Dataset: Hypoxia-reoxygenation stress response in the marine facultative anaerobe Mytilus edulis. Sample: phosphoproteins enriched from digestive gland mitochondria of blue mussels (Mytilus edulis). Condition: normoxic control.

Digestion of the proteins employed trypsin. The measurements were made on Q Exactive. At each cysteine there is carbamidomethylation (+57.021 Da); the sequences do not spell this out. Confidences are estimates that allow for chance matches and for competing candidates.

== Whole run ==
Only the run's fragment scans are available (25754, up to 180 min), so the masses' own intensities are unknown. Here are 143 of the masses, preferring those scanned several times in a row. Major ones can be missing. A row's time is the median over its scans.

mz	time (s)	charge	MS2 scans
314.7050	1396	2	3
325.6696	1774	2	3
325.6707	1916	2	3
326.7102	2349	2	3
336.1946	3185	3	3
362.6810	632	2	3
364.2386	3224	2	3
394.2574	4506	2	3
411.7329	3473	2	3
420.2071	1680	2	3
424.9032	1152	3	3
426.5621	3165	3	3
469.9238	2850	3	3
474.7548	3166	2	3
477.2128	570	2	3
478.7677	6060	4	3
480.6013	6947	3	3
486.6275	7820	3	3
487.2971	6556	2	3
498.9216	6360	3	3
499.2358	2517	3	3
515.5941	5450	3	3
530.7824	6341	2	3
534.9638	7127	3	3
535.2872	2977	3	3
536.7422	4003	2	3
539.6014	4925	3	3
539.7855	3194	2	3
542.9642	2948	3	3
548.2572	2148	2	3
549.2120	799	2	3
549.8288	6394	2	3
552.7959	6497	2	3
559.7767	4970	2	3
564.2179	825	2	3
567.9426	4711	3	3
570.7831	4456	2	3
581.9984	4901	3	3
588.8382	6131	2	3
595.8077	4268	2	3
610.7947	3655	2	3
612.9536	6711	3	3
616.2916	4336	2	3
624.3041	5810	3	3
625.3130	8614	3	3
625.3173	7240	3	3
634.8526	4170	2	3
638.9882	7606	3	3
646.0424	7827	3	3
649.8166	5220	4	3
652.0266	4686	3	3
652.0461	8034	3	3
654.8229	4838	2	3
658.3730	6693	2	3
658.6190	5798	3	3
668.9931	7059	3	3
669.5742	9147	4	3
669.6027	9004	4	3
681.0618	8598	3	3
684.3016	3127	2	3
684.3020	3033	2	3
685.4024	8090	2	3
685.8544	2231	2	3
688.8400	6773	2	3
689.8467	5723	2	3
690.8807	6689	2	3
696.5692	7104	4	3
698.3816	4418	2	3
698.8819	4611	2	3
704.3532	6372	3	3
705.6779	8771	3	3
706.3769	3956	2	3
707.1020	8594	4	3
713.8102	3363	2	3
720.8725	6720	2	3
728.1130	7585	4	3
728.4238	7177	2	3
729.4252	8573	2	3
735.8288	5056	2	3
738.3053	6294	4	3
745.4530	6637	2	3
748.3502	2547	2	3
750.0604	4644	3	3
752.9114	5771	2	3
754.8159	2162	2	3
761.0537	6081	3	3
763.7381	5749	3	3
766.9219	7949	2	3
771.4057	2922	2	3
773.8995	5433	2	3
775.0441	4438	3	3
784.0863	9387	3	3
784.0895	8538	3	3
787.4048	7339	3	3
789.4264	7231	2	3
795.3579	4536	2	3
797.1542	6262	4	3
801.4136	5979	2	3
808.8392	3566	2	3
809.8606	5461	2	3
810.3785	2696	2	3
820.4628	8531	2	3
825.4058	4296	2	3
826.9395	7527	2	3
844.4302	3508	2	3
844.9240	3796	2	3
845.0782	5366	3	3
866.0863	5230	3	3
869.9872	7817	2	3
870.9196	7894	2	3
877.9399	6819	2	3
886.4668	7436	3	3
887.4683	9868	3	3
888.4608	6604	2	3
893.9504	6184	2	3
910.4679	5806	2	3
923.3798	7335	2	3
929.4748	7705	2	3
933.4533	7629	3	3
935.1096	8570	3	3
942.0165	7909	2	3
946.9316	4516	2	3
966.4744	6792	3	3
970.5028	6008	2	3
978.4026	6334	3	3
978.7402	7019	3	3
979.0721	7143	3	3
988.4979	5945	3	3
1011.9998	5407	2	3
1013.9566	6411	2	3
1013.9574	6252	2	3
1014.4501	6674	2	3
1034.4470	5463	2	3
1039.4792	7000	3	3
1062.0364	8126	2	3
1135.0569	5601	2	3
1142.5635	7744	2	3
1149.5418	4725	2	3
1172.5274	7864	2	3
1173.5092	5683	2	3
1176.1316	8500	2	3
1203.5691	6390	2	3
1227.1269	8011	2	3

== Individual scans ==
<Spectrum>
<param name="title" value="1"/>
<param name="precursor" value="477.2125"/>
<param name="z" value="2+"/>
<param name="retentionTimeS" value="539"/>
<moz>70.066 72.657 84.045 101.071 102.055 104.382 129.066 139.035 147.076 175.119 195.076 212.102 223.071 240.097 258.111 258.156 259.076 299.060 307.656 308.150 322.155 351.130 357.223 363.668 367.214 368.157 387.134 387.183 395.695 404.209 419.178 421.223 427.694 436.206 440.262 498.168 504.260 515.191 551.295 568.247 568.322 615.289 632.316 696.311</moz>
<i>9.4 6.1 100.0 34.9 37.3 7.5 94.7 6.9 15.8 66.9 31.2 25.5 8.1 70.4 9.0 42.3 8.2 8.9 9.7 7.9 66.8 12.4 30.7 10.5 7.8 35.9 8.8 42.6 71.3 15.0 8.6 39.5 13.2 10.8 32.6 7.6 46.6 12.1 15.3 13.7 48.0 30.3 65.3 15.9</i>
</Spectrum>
Possible identities:
* EQQM[Oxidation]VM[Oxidation]R 0.99
Ion assignments:
* 84.045 = immonium E-H2O
* 240.097 = b2-H2O
* 175.119 = y1
* 322.155 = y2
* 632.316 = y5-CH4SO
* 504.260 = y4-CH4SO
* 258.156 = y2-CH4SO
* 421.223 = y3
* 102.055 = a1
* 368.157 = b3-H2O
* 101.071 = immonium Q
* 357.223 = y3-CH4SO
* 696.311 = y5
* 568.247 = y4
* 515.191 = b4-H2O
* 258.111 = b2

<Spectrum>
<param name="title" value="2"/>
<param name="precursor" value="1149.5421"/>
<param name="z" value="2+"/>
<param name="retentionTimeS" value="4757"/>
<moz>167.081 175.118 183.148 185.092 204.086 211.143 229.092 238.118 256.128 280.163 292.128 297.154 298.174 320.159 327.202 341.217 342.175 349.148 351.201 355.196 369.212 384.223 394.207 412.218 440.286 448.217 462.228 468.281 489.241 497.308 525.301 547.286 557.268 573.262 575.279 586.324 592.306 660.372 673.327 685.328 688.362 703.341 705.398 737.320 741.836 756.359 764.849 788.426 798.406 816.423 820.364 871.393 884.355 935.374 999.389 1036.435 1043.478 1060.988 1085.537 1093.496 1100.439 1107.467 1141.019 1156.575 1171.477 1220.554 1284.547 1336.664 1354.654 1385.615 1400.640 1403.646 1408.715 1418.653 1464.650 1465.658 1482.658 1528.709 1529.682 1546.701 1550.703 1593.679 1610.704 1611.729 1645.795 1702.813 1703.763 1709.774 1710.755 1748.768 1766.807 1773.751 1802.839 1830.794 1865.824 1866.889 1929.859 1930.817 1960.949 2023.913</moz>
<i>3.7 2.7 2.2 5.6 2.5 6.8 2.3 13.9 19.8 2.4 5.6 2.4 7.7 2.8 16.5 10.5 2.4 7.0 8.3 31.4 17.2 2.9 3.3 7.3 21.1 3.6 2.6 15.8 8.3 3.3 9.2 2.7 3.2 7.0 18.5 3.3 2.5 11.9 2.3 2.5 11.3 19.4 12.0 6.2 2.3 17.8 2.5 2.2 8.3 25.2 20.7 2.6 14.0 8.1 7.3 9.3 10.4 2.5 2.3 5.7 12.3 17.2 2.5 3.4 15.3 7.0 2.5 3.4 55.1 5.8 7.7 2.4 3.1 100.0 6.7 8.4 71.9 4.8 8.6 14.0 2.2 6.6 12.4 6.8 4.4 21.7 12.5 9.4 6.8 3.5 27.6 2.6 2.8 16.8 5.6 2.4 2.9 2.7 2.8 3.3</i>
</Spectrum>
Possible identities:
* IPSAVGYQPTLATDM[Oxidation]GTM[Oxidation]QER 0.99
Ion assignments:
* 1418.653 = y13-CH4SO
* 1482.658 = y13
* 355.196 = internal PSAV
* 1766.807 = y16-CH4SO
* 816.423 = b8
* 1702.813 = b17-NH3
* 440.286 = a5
* 820.364 = y7-CH4SO
* 256.128 = internal PSA
* 575.279 = internal PSAVGY
* 1107.467 = y10-CH4SO
* 369.212 = b4
* 1830.794 = y16
* 468.281 = b5
* 1171.477 = y10
* 884.355 = y7
* 238.118 = internal PSA-H2O
* 1610.704 = y14
* 1100.439 = y9
* 660.372 = a7
* 688.362 = b7
* 341.217 = a4
* 1709.774 = y15-CH4SO
* 1036.435 = y9-CH4SO
* 525.301 = b6
* 1465.658 = y13-H2O+i
* 798.406 = b8-H2O
* 351.201 = b4-H2O
* 298.174 = b3
* 999.389 = y8
* 412.218 = internal PSAVG
* 349.148 = internal GYQ
* 1220.554 = y11-CH4SO
* 211.143 = b2
* 1464.650 = y13-H2O
* 1593.679 = y14-NH3
* 737.320 = y6
* 1385.615 = y12
* 448.217 = internal VGYQ
* 497.308 = a6
* 1929.859 = y17
* 320.159 = internal VGY
* 175.118 = y1
* 1773.751 = y15
* 1284.547 = y11
* 1141.019 = prec-NH3^2
* 1866.889 = b18
* 280.163 = b3-H2O
* 673.327 = y6-CH4SO
* 741.836 = y13^2
* 788.426 = a8
* 183.148 = a2

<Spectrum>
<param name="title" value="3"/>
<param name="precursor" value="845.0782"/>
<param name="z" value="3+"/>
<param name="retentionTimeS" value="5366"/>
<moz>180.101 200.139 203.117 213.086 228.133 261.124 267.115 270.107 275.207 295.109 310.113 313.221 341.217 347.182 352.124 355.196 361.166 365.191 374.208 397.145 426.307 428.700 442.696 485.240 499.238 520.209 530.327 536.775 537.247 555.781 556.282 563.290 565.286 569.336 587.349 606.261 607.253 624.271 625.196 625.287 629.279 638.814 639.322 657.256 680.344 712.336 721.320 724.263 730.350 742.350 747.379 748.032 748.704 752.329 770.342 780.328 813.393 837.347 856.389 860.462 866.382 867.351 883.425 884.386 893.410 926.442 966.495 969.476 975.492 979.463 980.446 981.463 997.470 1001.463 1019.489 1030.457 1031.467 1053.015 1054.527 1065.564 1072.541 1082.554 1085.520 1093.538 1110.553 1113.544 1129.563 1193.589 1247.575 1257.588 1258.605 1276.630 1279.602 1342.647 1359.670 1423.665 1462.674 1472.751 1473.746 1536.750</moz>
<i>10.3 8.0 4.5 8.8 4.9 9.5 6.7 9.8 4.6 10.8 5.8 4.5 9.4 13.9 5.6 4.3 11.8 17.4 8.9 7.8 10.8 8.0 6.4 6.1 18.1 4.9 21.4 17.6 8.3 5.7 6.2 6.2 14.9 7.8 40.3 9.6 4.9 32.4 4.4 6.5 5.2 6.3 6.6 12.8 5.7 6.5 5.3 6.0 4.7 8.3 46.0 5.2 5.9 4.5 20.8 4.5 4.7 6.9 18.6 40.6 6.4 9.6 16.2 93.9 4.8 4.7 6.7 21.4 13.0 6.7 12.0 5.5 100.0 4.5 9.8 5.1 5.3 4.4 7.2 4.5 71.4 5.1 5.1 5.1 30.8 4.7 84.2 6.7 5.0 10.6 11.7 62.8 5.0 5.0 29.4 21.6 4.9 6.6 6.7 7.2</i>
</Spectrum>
Possible identities:
* NLHGDSPYLIM[Oxidation]FGPDICGPGTKK 0.99
Ion assignments:
* 997.470 = b9
* 884.386 = b8
* 1129.563 = y11
* 1072.541 = y10
* 1276.630 = y12
* 747.379 = y7
* 860.462 = y8
* 587.349 = y6
* 624.271 = b6
* 1110.553 = b10
* 1359.670 = y13-CH4SO
* 1423.665 = y13
* 530.327 = y5
* 969.476 = a9
* 856.389 = a8
* 499.238 = b9^2
* 536.775 = y10^2
* 365.191 = b3
* 565.286 = y11^2
* 347.182 = b3-H2O
* 975.492 = y9
* 980.446 = b9-NH3
* 361.166 = b7^2
* 295.109 = internal M[Oxidation]F
* 1257.588 = b11
* 270.107 = internal GPD
* 606.261 = b6-H2O
* 261.124 = internal PY
* 374.208 = internal PYL
* 213.086 = internal PD
* 200.139 = a2
* 397.145 = internal HGDS
* 569.336 = y6-H2O
* 1054.527 = y10-H2O
* 1536.750 = y14
* 1473.746 = y14-CH4SO+i
* 1193.589 = b11-CH4SO
* 979.463 = b9-H2O
* 267.115 = internal M[Oxidation]F-CO
* 1472.751 = y14-CH4SO
* 712.336 = y13^2
* 866.382 = b8-H2O
* 442.696 = b8^2
* 638.814 = y12^2
* 556.282 = y11-H2O^2
* 310.113 = internal HGD
* 555.781 = b10^2
* 721.320 = b7
* 1082.554 = a10
* 228.133 = b2
* 520.209 = b5-NH3
* 730.350 = y7-NH3
* 275.207 = y2

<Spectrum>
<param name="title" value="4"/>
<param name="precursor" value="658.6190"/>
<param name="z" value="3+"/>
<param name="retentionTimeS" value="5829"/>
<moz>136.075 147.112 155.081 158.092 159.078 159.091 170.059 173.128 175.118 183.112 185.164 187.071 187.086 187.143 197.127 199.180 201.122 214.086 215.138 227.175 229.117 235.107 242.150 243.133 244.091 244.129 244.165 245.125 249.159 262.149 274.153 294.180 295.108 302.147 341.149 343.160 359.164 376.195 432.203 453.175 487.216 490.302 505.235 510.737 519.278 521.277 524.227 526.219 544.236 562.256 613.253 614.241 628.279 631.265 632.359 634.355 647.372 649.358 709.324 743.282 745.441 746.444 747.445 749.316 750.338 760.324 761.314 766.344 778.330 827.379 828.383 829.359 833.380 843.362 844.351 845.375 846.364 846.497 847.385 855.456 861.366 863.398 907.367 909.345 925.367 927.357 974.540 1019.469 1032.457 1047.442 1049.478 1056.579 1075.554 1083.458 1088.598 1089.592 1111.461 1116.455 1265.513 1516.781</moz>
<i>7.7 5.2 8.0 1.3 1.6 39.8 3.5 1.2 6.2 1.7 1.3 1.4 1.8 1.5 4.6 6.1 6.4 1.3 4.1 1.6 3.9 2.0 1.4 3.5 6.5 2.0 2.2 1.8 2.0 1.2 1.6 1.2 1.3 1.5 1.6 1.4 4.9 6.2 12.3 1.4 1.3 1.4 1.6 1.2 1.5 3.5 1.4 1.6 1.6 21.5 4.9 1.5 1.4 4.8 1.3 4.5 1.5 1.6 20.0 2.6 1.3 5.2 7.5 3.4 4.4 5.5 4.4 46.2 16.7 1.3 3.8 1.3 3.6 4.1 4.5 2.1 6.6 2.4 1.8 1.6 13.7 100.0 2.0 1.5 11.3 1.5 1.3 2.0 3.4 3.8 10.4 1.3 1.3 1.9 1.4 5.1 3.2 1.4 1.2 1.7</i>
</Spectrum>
Possible identities:
* KDDQGSFM[Oxidation]WPGFGENSR 0.99
Ion assignments:
* 863.398 = y8
* 766.344 = y7
* 159.091 = immonium W
* 562.256 = y5
* 709.324 = y6
* 778.330 = b7
* 861.366 = b8-CH4SO
* 432.203 = y8^2
* 925.367 = b8
* 1049.478 = y9
* 155.081 = internal PG
* 846.364 = y8-NH3
* 244.091 = internal DQ
* 175.118 = y1
* 376.195 = y3
* 760.324 = b7-H2O
* 613.253 = b6-H2O
* 359.164 = y3-NH3
* 631.265 = b6
* 750.338 = a7
* 761.314 = b7-NH3
* 749.316 = y7-NH3
* 1032.457 = y9-NH3
* 235.107 = b4-H2O^2
* 907.367 = b8-H2O
* 244.129 = b2
* 245.125 = y2-NH3
* 341.149 = b3-H2O
* 544.236 = b5
* 505.235 = y4
* 526.219 = b5-H2O
* 614.241 = b6-NH3
* 302.147 = internal PGF
* 187.071 = internal GE
* 487.216 = b4
* 295.108 = internal FM[Oxidation]
* 158.092 = y1-NH3
* 1265.513 = b11
* 262.149 = y2

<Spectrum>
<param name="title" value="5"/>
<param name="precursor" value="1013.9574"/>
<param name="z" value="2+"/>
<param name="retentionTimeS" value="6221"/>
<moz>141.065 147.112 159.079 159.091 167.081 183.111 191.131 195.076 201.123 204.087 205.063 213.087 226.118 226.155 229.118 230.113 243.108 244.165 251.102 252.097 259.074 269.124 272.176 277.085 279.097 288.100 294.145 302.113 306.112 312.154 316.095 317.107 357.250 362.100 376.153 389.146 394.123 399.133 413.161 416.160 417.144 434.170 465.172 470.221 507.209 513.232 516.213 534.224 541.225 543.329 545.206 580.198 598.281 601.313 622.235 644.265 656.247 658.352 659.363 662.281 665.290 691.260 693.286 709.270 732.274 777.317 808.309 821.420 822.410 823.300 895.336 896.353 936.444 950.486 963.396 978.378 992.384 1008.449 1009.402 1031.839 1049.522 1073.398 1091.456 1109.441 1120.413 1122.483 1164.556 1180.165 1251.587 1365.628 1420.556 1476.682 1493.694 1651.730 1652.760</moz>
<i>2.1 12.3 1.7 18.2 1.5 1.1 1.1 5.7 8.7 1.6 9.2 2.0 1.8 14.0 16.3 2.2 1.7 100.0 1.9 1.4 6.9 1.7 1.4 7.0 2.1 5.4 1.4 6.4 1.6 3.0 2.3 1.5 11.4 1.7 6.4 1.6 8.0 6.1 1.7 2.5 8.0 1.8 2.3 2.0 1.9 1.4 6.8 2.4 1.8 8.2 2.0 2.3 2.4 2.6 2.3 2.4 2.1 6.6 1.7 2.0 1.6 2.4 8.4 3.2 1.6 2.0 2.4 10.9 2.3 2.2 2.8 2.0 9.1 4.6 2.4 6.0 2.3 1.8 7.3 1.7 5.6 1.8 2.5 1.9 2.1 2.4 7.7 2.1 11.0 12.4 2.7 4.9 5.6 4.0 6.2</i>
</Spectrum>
Possible identities:
* VEM[Oxidation]GTQNSDIDYDWIPK 0.99
Ion assignments:
* 244.165 = y2
* 159.091 = immonium W
* 229.118 = b2
* 226.155 = y2-H2O
* 1365.628 = y11
* 147.112 = y1
* 357.250 = y3
* 1251.587 = y10
* 821.420 = y6
* 205.063 = internal M[Oxidation]G
* 936.444 = y7
* 201.123 = a2
* 543.329 = y4
* 394.123 = internal DYD
* 1164.556 = y9
* 277.085 = internal EM[Oxidation]
* 259.074 = internal EM[Oxidation]-H2O
* 516.213 = b5-H2O
* 658.352 = y5
* 302.113 = internal DW
* 376.153 = b3
* 978.378 = b9
* 1493.694 = y12
* 1049.522 = y8
* 288.100 = internal M[Oxidation]GT-H2O
* 312.154 = b3-CH4SO
* 1091.456 = b10
* 534.224 = b5
* 644.265 = b6-H2O
* 598.281 = b6-CH4SO
* 580.198 = internal DYDW
* 230.113 = internal TQ
* 279.097 = internal DY
* 470.221 = b5-CH4SO
* 662.281 = b6
* 251.102 = internal DY-CO
* 507.209 = internal DIDY
* 434.170 = internal M[Oxidation]GTQ
* 243.108 = internal QN
* 306.112 = internal M[Oxidation]GT
* 317.107 = internal NSD

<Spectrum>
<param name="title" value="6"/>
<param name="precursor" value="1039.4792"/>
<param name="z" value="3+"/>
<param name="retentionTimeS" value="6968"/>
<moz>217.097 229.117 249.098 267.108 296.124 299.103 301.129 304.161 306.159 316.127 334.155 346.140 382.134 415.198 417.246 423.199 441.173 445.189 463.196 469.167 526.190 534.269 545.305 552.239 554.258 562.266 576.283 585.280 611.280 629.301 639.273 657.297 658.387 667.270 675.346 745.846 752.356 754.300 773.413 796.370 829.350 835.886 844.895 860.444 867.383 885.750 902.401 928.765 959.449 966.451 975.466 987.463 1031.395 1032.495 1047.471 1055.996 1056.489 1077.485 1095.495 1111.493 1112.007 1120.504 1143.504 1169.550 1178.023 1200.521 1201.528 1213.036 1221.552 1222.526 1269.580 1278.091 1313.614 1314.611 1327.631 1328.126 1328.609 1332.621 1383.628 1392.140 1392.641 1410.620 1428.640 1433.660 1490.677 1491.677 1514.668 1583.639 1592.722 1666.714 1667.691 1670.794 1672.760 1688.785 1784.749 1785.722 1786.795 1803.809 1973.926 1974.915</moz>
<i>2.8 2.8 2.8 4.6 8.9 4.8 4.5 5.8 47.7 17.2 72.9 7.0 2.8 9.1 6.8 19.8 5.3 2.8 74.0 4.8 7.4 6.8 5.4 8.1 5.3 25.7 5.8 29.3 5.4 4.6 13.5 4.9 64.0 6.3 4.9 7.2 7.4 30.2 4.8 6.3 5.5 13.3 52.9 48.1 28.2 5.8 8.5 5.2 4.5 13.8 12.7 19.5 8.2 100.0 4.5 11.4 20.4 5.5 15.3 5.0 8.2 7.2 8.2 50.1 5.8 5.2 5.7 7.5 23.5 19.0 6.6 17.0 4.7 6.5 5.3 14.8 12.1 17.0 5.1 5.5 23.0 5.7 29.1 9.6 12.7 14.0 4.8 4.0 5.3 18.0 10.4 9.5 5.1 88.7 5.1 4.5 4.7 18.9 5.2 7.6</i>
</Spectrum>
Possible identities:
* FWEVISDEHGIDPTGTYHGDSDLQLER 0.99
Ion assignments:
* 1032.495 = y9
* 1688.785 = y15
* 463.196 = b3
* 334.155 = b2
* 658.387 = y5
* 844.895 = y15^2
* 1169.550 = y10
* 860.444 = y7
* 306.159 = a2
* 585.280 = y10^2
* 1428.640 = b12
* 562.266 = b4
* 1221.552 = y22^2
* 1056.489 = y19^2+i
* 423.199 = internal HGID
* 987.463 = y18^2
* 1803.809 = y16
* 316.127 = internal WE
* 1332.621 = y11
* 1278.091 = y23^2
* 1328.126 = y24^2+i
* 1491.677 = y13+i
* 835.886 = y15-H2O^2
* 975.466 = y8
* 1490.677 = y13
* 1055.996 = y19^2
* 1433.660 = y12
* 1670.794 = y15-H2O
* 415.198 = internal WEV
* 902.401 = y16^2
* 1143.504 = b9
* 1112.007 = y20-NH3^2
* 1974.915 = y18+i
* 1213.036 = y22-NH3^2
* 745.846 = y13^2
* 1120.504 = y20^2
* 534.269 = a4
* 417.246 = y3
* 1269.580 = y23-NH3^2
* 1314.611 = y11-H2O
* 796.370 = y14^2
* 1178.023 = y21^2
* 304.161 = y2
* 576.283 = y10-H2O^2
* 1201.528 = b10+i
* 1410.620 = b12-H2O
* 1392.140 = y25^2
* 545.305 = y4
* 1327.631 = y24^2
* 1200.521 = b10
* 1973.926 = y18
* 1383.628 = y25-NH3^2
* 1111.493 = y20-H2O^2
* 657.297 = internal PTGTYH
* 675.346 = b5
* 773.413 = y6
* 469.167 = internal SDEH
* 1313.614 = b11
* 1786.795 = y16-NH3
* 267.108 = internal EH
* 1047.471 = y19-NH3^2
* 301.129 = internal YH
* 382.134 = internal DEH
* 249.098 = internal EH-H2O
* 445.189 = b3-H2O
* 229.117 = internal EV

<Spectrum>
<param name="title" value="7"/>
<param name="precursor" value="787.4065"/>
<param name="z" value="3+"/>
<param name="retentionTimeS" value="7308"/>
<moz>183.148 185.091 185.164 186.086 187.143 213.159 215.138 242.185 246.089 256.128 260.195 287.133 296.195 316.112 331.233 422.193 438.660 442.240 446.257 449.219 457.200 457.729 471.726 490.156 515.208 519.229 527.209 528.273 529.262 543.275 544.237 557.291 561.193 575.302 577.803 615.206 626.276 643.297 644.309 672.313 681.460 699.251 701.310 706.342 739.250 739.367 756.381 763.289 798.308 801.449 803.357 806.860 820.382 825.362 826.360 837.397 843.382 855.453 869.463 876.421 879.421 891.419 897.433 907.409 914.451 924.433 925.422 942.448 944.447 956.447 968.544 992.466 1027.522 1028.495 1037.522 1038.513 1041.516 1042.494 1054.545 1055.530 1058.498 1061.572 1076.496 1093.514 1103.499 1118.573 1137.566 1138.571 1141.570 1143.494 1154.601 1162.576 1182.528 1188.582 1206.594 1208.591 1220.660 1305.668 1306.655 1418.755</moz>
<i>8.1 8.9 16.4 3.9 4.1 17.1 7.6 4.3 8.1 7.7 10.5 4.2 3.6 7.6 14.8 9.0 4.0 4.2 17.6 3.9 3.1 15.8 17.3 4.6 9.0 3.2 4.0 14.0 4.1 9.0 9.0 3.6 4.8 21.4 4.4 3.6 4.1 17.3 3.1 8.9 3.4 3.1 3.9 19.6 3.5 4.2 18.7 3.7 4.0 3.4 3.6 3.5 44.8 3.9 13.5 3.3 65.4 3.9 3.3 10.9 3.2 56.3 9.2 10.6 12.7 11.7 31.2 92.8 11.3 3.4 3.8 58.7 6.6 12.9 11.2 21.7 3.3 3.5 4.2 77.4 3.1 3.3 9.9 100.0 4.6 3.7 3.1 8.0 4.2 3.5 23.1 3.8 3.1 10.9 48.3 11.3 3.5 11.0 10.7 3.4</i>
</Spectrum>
Possible identities:
* ADIKDENGVLVLTTANMEDALK 0.99
Ion assignments:
* 1093.514 = y10
* 942.448 = b9
* 1055.530 = b10
* 843.382 = b8
* 992.466 = y9
* 891.419 = y8
* 1206.594 = y11
* 820.382 = y7
* 925.422 = b9-NH3
* 1154.601 = b11
* 1038.513 = b10-NH3
* 575.302 = y5
* 706.342 = y6
* 446.257 = y4
* 471.726 = b9^2
* 213.159 = internal VL
* 185.164 = internal VL-CO
* 331.233 = y3
* 528.273 = b10^2
* 826.360 = b8-NH3
* 914.451 = a9
* 924.433 = b9-H2O
* 1037.522 = b10-H2O
* 1305.668 = y12
* 1188.582 = y11-H2O
* 260.195 = y2
* 1076.496 = y10-NH3
* 543.275 = b5
* 422.193 = b8^2
* 672.313 = b6
* 246.089 = internal NM
* 215.138 = internal LT
* 316.112 = internal EDA
* 490.156 = internal NMED
* 577.803 = b11^2
* 242.185 = y2-H2O
* 287.133 = internal TAN
* 187.143 = internal LT-CO
* 825.362 = b8-H2O
* 186.086 = internal AN
* 557.291 = y5-H2O
* 803.357 = y7-NH3
* 1042.494 = b20-NH3^2
* 1418.755 = y13
* 1137.566 = b11-NH3

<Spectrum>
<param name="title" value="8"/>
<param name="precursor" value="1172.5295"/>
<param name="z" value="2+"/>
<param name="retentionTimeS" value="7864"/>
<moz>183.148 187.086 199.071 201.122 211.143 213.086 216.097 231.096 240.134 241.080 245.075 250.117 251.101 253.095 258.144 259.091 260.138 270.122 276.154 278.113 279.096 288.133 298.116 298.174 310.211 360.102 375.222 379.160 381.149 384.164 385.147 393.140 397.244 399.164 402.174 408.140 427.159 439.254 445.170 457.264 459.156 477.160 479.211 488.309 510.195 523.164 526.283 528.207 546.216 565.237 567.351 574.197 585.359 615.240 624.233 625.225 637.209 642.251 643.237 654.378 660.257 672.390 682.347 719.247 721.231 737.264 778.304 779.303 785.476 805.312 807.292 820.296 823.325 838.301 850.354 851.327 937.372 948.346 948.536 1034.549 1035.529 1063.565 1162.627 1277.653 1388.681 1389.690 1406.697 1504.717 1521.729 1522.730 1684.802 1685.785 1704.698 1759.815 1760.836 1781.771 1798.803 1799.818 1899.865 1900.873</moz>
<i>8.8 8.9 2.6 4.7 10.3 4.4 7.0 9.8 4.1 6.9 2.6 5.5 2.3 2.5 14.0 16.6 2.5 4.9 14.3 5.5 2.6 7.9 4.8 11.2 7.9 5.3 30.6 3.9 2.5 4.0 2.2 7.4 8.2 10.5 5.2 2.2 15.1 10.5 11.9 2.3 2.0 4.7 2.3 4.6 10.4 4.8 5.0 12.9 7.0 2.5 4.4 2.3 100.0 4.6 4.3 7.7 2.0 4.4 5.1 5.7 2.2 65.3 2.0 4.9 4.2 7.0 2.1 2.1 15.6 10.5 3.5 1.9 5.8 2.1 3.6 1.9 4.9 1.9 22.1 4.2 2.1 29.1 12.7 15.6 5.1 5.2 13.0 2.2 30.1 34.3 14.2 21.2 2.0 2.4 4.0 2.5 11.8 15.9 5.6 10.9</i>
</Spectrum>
Possible identities:
* EEWTNYDEDVDYLSPIVEK 0.99
Ion assignments:
* 585.359 = y5
* 672.390 = y6
* 1522.730 = y13+i
* 375.222 = y3
* 1521.729 = y13
* 1063.565 = y9
* 948.536 = y8
* 259.091 = b2
* 1799.818 = y15+i
* 1277.653 = y11
* 785.476 = y7
* 427.159 = b3-H2O
* 276.154 = y2
* 1684.802 = y14
* 258.144 = y2-H2O
* 1406.697 = y12
* 528.207 = b4-H2O
* 1162.627 = y10
* 445.170 = b3
* 1798.803 = y15
* 298.174 = internal LSP
* 1900.873 = y16+i
* 439.254 = internal PIVE
* 805.312 = b6-H2O
* 211.143 = internal PI
* 231.096 = a2
* 183.148 = internal PI-CO
* 397.244 = internal SPIV
* 288.133 = internal WT
* 310.211 = internal PIV
* 393.140 = internal NYD
* 546.216 = b4
* 216.097 = internal TN
* 241.080 = b2-H2O
* 823.325 = b6
* 654.378 = y6-H2O
* 1899.865 = y16
* 278.113 = internal NY
* 250.117 = internal NY-CO
* 360.102 = internal DED
* 402.174 = internal WTN
* 1389.690 = y12-NH3
* 1388.681 = y12-H2O
* 643.237 = b5-NH3
* 270.122 = internal WT-H2O
* 523.164 = internal YDED
* 201.122 = internal LS
* 488.309 = y4
* 642.251 = b5-H2O
* 567.351 = y5-H2O
* 384.164 = internal WTN-H2O
* 379.160 = internal TNY
* 245.075 = internal DE
* 279.096 = internal YD
* 565.237 = internal WTNY
* 260.138 = internal WT-CO
* 479.211 = internal DYLS
* 251.101 = internal YD-CO
* 660.257 = b5
* 1504.717 = y13-NH3
* 408.140 = internal YDE

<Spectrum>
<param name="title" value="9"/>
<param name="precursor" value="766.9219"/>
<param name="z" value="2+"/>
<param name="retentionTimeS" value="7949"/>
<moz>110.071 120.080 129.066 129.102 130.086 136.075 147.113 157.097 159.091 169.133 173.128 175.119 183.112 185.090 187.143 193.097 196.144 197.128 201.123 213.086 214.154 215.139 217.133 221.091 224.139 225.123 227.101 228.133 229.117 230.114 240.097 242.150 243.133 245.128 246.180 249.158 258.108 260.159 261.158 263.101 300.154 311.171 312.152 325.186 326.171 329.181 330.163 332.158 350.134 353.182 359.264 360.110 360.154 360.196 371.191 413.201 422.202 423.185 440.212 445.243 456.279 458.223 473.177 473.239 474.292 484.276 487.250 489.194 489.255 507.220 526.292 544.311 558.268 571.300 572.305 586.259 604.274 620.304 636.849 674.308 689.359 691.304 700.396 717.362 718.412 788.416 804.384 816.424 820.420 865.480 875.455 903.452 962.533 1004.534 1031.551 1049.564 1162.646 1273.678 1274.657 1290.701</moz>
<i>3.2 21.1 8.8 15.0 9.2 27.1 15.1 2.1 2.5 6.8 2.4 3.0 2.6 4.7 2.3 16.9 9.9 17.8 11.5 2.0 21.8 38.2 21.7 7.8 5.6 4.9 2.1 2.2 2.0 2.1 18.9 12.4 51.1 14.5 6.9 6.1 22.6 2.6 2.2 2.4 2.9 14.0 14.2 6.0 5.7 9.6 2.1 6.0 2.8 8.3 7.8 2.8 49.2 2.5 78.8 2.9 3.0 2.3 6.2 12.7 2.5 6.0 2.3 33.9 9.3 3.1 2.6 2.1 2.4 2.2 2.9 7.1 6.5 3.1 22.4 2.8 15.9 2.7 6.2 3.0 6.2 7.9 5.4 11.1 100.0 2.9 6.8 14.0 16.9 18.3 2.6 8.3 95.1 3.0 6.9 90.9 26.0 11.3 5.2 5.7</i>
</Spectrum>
Possible identities:
* IEQISPFPFDLVK 0.99
Ion assignments:
* 718.412 = y6
* 962.533 = y8
* 1049.564 = y9
* 371.191 = b3
* 243.133 = b2
* 360.154 = internal PFD
* 215.139 = a2
* 473.239 = internal PFDL
* 1162.646 = y10
* 258.108 = internal EQ
* 572.305 = internal PFDLV
* 214.154 = internal QI-CO
* 217.133 = internal PF-CO
* 120.080 = immonium F
* 240.097 = internal EQ-H2O
* 865.480 = y7
* 604.274 = internal PFPFD
* 147.113 = y1
* 129.102 = y1-H2O
* 245.128 = internal PF
* 311.171 = internal QIS-H2O
* 445.243 = internal ISPF
* 242.150 = internal QI
* 201.123 = internal IS
* 1273.678 = y11-NH3
* 717.362 = internal PFPFDL
* 329.181 = internal QIS
* 474.292 = y4
* 130.086 = y1-NH3
* 353.182 = b3-H2O
* 359.264 = y3
* 246.180 = y2
* 1031.551 = y9-H2O
* 636.849 = y11-H2O^2
* 458.223 = internal EQIS
* 332.158 = internal SPF
* 1290.701 = y11
* 700.396 = y6-H2O
* 225.123 = b2-H2O
* 185.090 = internal SP
* 484.276 = b4
* 183.112 = internal IS-H2O
* 456.279 = y4-H2O
* 263.101 = internal FD
* 173.128 = internal IS-CO
* 507.220 = internal FPFD
* 230.114 = internal EQ-CO
* 157.097 = internal SP-CO
* 229.117 = internal DL

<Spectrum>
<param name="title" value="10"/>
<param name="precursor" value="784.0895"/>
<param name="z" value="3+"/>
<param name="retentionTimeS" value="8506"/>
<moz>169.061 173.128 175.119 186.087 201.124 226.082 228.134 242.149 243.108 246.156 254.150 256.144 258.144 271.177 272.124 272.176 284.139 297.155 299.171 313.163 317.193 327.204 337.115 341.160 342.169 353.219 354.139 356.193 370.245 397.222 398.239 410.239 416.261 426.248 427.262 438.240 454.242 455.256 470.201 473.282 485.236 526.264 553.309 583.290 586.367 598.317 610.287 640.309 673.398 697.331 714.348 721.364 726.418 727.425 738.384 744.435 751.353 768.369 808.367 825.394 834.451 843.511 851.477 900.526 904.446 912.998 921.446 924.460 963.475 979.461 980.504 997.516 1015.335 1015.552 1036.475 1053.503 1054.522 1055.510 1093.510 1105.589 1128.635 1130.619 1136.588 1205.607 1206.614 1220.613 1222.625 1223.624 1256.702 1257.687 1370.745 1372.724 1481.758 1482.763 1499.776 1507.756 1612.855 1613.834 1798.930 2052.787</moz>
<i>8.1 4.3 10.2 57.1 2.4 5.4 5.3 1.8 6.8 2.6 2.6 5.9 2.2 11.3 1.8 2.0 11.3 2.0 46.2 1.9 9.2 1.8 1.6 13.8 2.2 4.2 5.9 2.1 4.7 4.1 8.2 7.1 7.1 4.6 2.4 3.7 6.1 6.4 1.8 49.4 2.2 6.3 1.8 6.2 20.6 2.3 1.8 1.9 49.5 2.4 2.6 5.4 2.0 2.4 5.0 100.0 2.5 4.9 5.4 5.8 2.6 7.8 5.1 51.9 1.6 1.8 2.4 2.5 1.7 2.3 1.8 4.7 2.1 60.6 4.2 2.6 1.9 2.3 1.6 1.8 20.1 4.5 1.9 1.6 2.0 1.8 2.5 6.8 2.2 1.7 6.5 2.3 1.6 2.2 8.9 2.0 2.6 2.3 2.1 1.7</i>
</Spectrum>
Possible identities:
* ANIVGPWIENQLDGVASIGVAAR 0.99
Ion assignments:
* 744.435 = y8
* 1015.552 = y11
* 186.087 = b2
* 900.526 = y10
* 673.398 = y7
* 473.282 = y5
* 299.171 = b3
* 586.367 = y6
* 1128.635 = y12
* 341.160 = internal GPW
* 271.177 = a3
* 284.139 = internal PW
* 175.119 = y1
* 317.193 = y3
* 1499.776 = y15
* 398.239 = b4
* 169.061 = b2-NH3
* 843.511 = y9
* 416.261 = y4
* 243.108 = internal NQ
* 1370.745 = y14
* 455.256 = b5
* 526.264 = internal PWIE
* 454.242 = internal GPWI
* 256.144 = internal PW-CO
* 721.364 = b7-NH3
* 228.134 = internal NI
* 851.477 = b8
* 768.369 = internal PWIENQ
* 370.245 = a4
* 173.128 = internal SI-CO
* 397.222 = internal PWI
* 1612.855 = y16
* 254.150 = internal VGP
* 246.156 = y2
* 834.451 = b8-NH3
* 1222.625 = b11
* 427.262 = a5
* 201.124 = internal SI
* 1256.702 = y13
* 1482.763 = y15-NH3
* 485.236 = internal IENQ
* 258.144 = internal VAS
* 356.193 = internal NQL
* 1798.930 = y17
* 1507.756 = b14
* 726.418 = y8-H2O
* 640.309 = internal PWIEN
* 272.124 = internal DGV
* 242.149 = internal QL
* 327.204 = internal NIV
* 1481.758 = y15-H2O

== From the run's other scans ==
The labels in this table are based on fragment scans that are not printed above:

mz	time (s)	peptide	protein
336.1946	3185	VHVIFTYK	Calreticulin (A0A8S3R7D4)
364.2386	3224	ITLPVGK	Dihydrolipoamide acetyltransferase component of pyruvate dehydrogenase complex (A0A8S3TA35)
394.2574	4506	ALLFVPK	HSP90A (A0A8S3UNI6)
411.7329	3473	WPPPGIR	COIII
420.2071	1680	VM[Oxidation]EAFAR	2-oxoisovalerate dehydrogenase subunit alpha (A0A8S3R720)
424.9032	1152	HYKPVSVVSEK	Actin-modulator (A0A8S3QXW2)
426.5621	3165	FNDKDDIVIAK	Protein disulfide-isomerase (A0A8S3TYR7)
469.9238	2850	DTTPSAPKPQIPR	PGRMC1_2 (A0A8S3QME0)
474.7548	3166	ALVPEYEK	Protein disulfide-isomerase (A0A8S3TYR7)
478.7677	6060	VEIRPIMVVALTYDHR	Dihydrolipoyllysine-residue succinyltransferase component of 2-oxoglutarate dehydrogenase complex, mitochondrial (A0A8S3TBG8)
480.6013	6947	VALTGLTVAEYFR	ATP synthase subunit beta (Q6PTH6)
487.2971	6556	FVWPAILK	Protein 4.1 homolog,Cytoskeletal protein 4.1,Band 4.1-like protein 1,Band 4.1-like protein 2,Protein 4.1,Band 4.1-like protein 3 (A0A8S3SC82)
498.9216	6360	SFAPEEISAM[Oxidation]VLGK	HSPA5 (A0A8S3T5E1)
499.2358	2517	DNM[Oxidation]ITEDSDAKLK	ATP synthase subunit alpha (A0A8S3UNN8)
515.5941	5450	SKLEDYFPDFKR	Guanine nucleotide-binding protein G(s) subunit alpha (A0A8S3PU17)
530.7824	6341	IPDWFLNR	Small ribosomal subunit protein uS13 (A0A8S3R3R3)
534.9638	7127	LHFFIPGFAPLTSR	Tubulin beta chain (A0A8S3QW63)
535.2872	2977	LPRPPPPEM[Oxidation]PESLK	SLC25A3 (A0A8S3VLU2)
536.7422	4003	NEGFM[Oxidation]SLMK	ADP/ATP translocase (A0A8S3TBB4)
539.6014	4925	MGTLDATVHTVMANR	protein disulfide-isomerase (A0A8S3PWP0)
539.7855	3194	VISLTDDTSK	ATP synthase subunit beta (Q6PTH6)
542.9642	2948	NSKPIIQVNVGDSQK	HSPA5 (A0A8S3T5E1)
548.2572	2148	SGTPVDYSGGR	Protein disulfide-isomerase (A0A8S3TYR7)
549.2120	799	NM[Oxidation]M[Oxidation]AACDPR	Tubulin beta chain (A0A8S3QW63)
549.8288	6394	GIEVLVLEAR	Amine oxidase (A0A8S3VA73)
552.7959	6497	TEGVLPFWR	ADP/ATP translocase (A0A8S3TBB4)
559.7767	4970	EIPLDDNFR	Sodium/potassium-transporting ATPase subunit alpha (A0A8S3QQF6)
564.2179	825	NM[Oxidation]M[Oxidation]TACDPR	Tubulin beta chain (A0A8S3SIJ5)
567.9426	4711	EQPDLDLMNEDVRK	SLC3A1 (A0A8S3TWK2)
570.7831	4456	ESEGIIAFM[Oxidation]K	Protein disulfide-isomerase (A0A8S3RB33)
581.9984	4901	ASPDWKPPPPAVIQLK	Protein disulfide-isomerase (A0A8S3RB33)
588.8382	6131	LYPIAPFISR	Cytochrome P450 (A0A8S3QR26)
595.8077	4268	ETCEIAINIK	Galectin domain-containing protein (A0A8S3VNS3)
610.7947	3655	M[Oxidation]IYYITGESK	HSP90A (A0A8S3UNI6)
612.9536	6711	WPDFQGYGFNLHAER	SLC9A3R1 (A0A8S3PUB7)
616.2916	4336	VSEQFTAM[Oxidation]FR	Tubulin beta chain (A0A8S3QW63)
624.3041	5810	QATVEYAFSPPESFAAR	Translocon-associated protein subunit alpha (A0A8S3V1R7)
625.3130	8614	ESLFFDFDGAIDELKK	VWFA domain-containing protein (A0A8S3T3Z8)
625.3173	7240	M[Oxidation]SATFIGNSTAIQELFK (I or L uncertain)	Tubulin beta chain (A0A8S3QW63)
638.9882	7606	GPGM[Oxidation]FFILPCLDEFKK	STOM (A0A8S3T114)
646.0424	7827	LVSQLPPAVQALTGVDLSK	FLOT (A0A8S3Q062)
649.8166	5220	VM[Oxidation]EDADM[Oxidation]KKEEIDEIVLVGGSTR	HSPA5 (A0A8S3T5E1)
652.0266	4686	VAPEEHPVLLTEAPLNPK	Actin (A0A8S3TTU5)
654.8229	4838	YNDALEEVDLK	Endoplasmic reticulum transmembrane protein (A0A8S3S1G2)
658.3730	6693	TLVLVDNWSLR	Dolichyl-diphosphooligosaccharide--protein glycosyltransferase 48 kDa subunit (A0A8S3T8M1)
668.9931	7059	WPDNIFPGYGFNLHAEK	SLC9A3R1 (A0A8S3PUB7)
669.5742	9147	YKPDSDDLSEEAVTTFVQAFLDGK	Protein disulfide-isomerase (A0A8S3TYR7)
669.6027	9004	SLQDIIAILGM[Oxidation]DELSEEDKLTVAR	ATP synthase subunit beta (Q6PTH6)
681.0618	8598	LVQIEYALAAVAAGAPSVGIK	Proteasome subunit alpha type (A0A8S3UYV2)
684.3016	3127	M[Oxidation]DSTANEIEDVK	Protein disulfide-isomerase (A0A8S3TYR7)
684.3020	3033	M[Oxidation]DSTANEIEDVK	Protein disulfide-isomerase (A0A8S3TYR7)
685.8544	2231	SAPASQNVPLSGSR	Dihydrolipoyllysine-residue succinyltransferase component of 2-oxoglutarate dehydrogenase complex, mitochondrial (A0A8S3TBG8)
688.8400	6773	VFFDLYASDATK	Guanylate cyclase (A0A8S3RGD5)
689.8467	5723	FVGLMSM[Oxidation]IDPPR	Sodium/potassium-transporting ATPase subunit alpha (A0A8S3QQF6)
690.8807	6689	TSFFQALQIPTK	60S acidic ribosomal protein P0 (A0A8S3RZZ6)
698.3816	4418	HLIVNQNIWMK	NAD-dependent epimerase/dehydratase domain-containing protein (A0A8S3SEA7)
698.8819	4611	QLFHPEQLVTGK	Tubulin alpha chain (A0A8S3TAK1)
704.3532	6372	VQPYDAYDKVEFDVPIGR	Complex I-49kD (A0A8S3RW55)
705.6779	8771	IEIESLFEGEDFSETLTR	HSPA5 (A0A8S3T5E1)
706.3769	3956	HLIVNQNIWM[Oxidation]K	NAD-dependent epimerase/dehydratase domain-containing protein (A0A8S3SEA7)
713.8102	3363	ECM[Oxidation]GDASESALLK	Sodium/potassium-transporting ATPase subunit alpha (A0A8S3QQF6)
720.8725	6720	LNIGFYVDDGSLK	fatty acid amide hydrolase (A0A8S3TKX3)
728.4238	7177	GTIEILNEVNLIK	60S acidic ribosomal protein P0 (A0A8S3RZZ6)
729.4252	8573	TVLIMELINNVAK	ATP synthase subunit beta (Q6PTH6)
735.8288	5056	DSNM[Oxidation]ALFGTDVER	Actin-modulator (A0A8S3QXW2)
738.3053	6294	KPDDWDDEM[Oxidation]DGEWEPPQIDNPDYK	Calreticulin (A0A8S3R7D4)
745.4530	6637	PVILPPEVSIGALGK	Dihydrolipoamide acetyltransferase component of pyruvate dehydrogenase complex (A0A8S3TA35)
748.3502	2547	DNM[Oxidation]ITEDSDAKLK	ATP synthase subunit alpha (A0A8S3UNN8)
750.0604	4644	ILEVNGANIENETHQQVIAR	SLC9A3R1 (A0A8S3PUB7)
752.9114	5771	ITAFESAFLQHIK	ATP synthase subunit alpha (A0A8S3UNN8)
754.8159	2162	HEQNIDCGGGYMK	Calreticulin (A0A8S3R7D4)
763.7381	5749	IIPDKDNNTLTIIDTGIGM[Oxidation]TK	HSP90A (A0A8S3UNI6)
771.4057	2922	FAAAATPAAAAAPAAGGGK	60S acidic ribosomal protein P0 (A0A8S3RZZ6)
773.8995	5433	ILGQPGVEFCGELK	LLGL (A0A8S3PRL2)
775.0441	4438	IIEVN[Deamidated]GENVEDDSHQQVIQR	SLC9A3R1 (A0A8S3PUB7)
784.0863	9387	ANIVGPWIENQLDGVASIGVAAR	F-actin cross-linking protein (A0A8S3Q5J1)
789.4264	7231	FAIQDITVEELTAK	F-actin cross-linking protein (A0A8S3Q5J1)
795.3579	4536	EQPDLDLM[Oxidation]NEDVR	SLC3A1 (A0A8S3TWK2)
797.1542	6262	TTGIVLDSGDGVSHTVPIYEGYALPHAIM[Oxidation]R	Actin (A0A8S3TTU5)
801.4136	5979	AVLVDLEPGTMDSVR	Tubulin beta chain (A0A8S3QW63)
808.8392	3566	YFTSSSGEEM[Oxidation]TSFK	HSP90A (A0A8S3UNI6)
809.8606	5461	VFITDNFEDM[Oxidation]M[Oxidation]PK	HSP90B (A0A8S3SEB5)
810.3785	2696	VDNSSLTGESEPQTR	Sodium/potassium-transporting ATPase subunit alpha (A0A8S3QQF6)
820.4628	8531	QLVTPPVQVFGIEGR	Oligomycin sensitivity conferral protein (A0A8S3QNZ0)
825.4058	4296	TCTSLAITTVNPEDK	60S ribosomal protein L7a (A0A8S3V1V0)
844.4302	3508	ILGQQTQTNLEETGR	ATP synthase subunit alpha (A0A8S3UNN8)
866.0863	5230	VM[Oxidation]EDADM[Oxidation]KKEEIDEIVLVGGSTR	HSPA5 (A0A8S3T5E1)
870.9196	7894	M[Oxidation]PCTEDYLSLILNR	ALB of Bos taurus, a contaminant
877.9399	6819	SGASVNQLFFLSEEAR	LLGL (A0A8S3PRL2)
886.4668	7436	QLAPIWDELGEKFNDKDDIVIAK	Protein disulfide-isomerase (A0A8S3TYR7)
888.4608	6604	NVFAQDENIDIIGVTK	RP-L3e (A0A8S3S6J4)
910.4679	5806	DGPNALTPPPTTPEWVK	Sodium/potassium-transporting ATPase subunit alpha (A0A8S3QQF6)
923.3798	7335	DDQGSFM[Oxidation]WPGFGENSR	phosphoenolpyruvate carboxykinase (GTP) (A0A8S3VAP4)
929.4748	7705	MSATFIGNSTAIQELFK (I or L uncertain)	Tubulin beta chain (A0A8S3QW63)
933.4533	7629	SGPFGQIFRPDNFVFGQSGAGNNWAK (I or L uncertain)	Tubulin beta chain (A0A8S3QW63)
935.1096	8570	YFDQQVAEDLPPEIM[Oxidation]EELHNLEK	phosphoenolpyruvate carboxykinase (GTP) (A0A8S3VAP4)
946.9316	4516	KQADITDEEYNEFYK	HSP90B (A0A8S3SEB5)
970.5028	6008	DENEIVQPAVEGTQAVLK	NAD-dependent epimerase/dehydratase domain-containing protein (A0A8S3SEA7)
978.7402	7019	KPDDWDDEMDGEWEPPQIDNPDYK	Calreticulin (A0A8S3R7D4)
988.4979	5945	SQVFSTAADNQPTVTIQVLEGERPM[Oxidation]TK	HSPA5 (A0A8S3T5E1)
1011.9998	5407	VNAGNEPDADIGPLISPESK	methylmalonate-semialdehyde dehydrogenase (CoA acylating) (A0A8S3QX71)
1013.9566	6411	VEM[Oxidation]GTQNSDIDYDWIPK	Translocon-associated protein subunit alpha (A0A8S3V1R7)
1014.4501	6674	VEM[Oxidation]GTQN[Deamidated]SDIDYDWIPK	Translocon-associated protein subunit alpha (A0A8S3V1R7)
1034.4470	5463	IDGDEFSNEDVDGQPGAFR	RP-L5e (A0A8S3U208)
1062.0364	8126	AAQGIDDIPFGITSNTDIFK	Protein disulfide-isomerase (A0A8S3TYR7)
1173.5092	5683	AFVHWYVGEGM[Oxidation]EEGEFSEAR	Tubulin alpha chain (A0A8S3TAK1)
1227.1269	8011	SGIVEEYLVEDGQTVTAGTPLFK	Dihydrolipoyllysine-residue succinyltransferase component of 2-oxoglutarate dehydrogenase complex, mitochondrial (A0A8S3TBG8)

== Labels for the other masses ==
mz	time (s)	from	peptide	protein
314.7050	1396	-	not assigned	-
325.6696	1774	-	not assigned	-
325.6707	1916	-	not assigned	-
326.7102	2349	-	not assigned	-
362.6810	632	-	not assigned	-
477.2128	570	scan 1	EQQM[Oxidation]VM[Oxidation]R	SEC61A (A0A8S3R770)
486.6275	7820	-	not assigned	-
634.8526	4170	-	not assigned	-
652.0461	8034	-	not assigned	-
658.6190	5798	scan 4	KDDQGSFM[Oxidation]WPGFGENSR	phosphoenolpyruvate carboxykinase (GTP) (A0A8S3VAP4)
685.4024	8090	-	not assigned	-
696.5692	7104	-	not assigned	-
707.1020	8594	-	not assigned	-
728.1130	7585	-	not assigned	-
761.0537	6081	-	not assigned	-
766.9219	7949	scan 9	IEQISPFPFDLVK	oxoglutarate dehydrogenase (succinyl-transferring) (A0A8S3TLU8)
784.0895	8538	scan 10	ANIVGPWIENQLDGVASIGVAAR	F-actin cross-linking protein (A0A8S3Q5J1)
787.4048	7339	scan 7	ADIKDENGVLVLTTANMEDALK	Protein disulfide-isomerase (A0A8S3TYR7)
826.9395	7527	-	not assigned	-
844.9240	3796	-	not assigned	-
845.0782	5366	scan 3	NLHGDSPYLIM[Oxidation]FGPDICGPGTKK	Calreticulin (A0A8S3R7D4)
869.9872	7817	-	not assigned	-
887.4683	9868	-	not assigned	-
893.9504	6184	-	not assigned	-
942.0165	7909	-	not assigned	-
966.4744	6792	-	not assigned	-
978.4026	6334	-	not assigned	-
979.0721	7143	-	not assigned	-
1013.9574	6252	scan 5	VEM[Oxidation]GTQNSDIDYDWIPK	Translocon-associated protein subunit alpha (A0A8S3V1R7)
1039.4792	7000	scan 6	FWEVISDEHGIDPTGTYHGDSDLQLER	Tubulin beta chain (A0A8S3QW63)
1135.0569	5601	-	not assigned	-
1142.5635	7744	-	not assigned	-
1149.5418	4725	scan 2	IPSAVGYQPTLATDM[Oxidation]GTM[Oxidation]QER	ATP synthase subunit beta (Q6PTH6)
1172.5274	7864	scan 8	EEWTNYDEDVDYLSPIVEK	C3S6
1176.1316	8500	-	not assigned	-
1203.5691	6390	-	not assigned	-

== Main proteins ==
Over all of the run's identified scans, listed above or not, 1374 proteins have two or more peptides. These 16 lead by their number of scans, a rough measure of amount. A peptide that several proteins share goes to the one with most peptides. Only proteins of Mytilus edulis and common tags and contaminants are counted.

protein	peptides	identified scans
Protein disulfide-isomerase (MEDL_49254, A0A8S3TYR7)	58	879
ATP synthase subunit beta (Q6PTH6)	39	716
ATP synthase subunit alpha (MEDL_55948, A0A8S3UNN8)	50	601
Calreticulin (MEDL_18512, A0A8S3R7D4)	42	397
Tubulin beta chain (MEDL_13752, A0A8S3QW63)	40	268
Tubulin alpha chain (MEDL_40652, A0A8S3TAK1)	30	227
HSP90B (MEDL_30224, A0A8S3SEB5)	42	196
HSPA5 (MEDL_40066, A0A8S3T5E1)	47	191
NAD-dependent epimerase/dehydratase domain-containing protein (MEDL_32712, A0A8S3SEA7)	39	140
Sodium/potassium-transporting ATPase subunit alpha (MEDL_12632, A0A8S3QQF6)	46	128
F-actin cross-linking protein (MEDL_7186, A0A8S3Q5J1)	53	127
ADP/ATP translocase (MEDL_43957, A0A8S3TBB4)	17	126
Actin (MEDL_45787, A0A8S3TTU5)	38	120
HSP90A (MEDL_57432, A0A8S3UNI6)	46	105
ATP synthase subunit beta (MEDL_31158, A0A8S3S6H1)	2	89
60S acidic ribosomal protein P0 (MEDL_26391, A0A8S3RZZ6)	18	87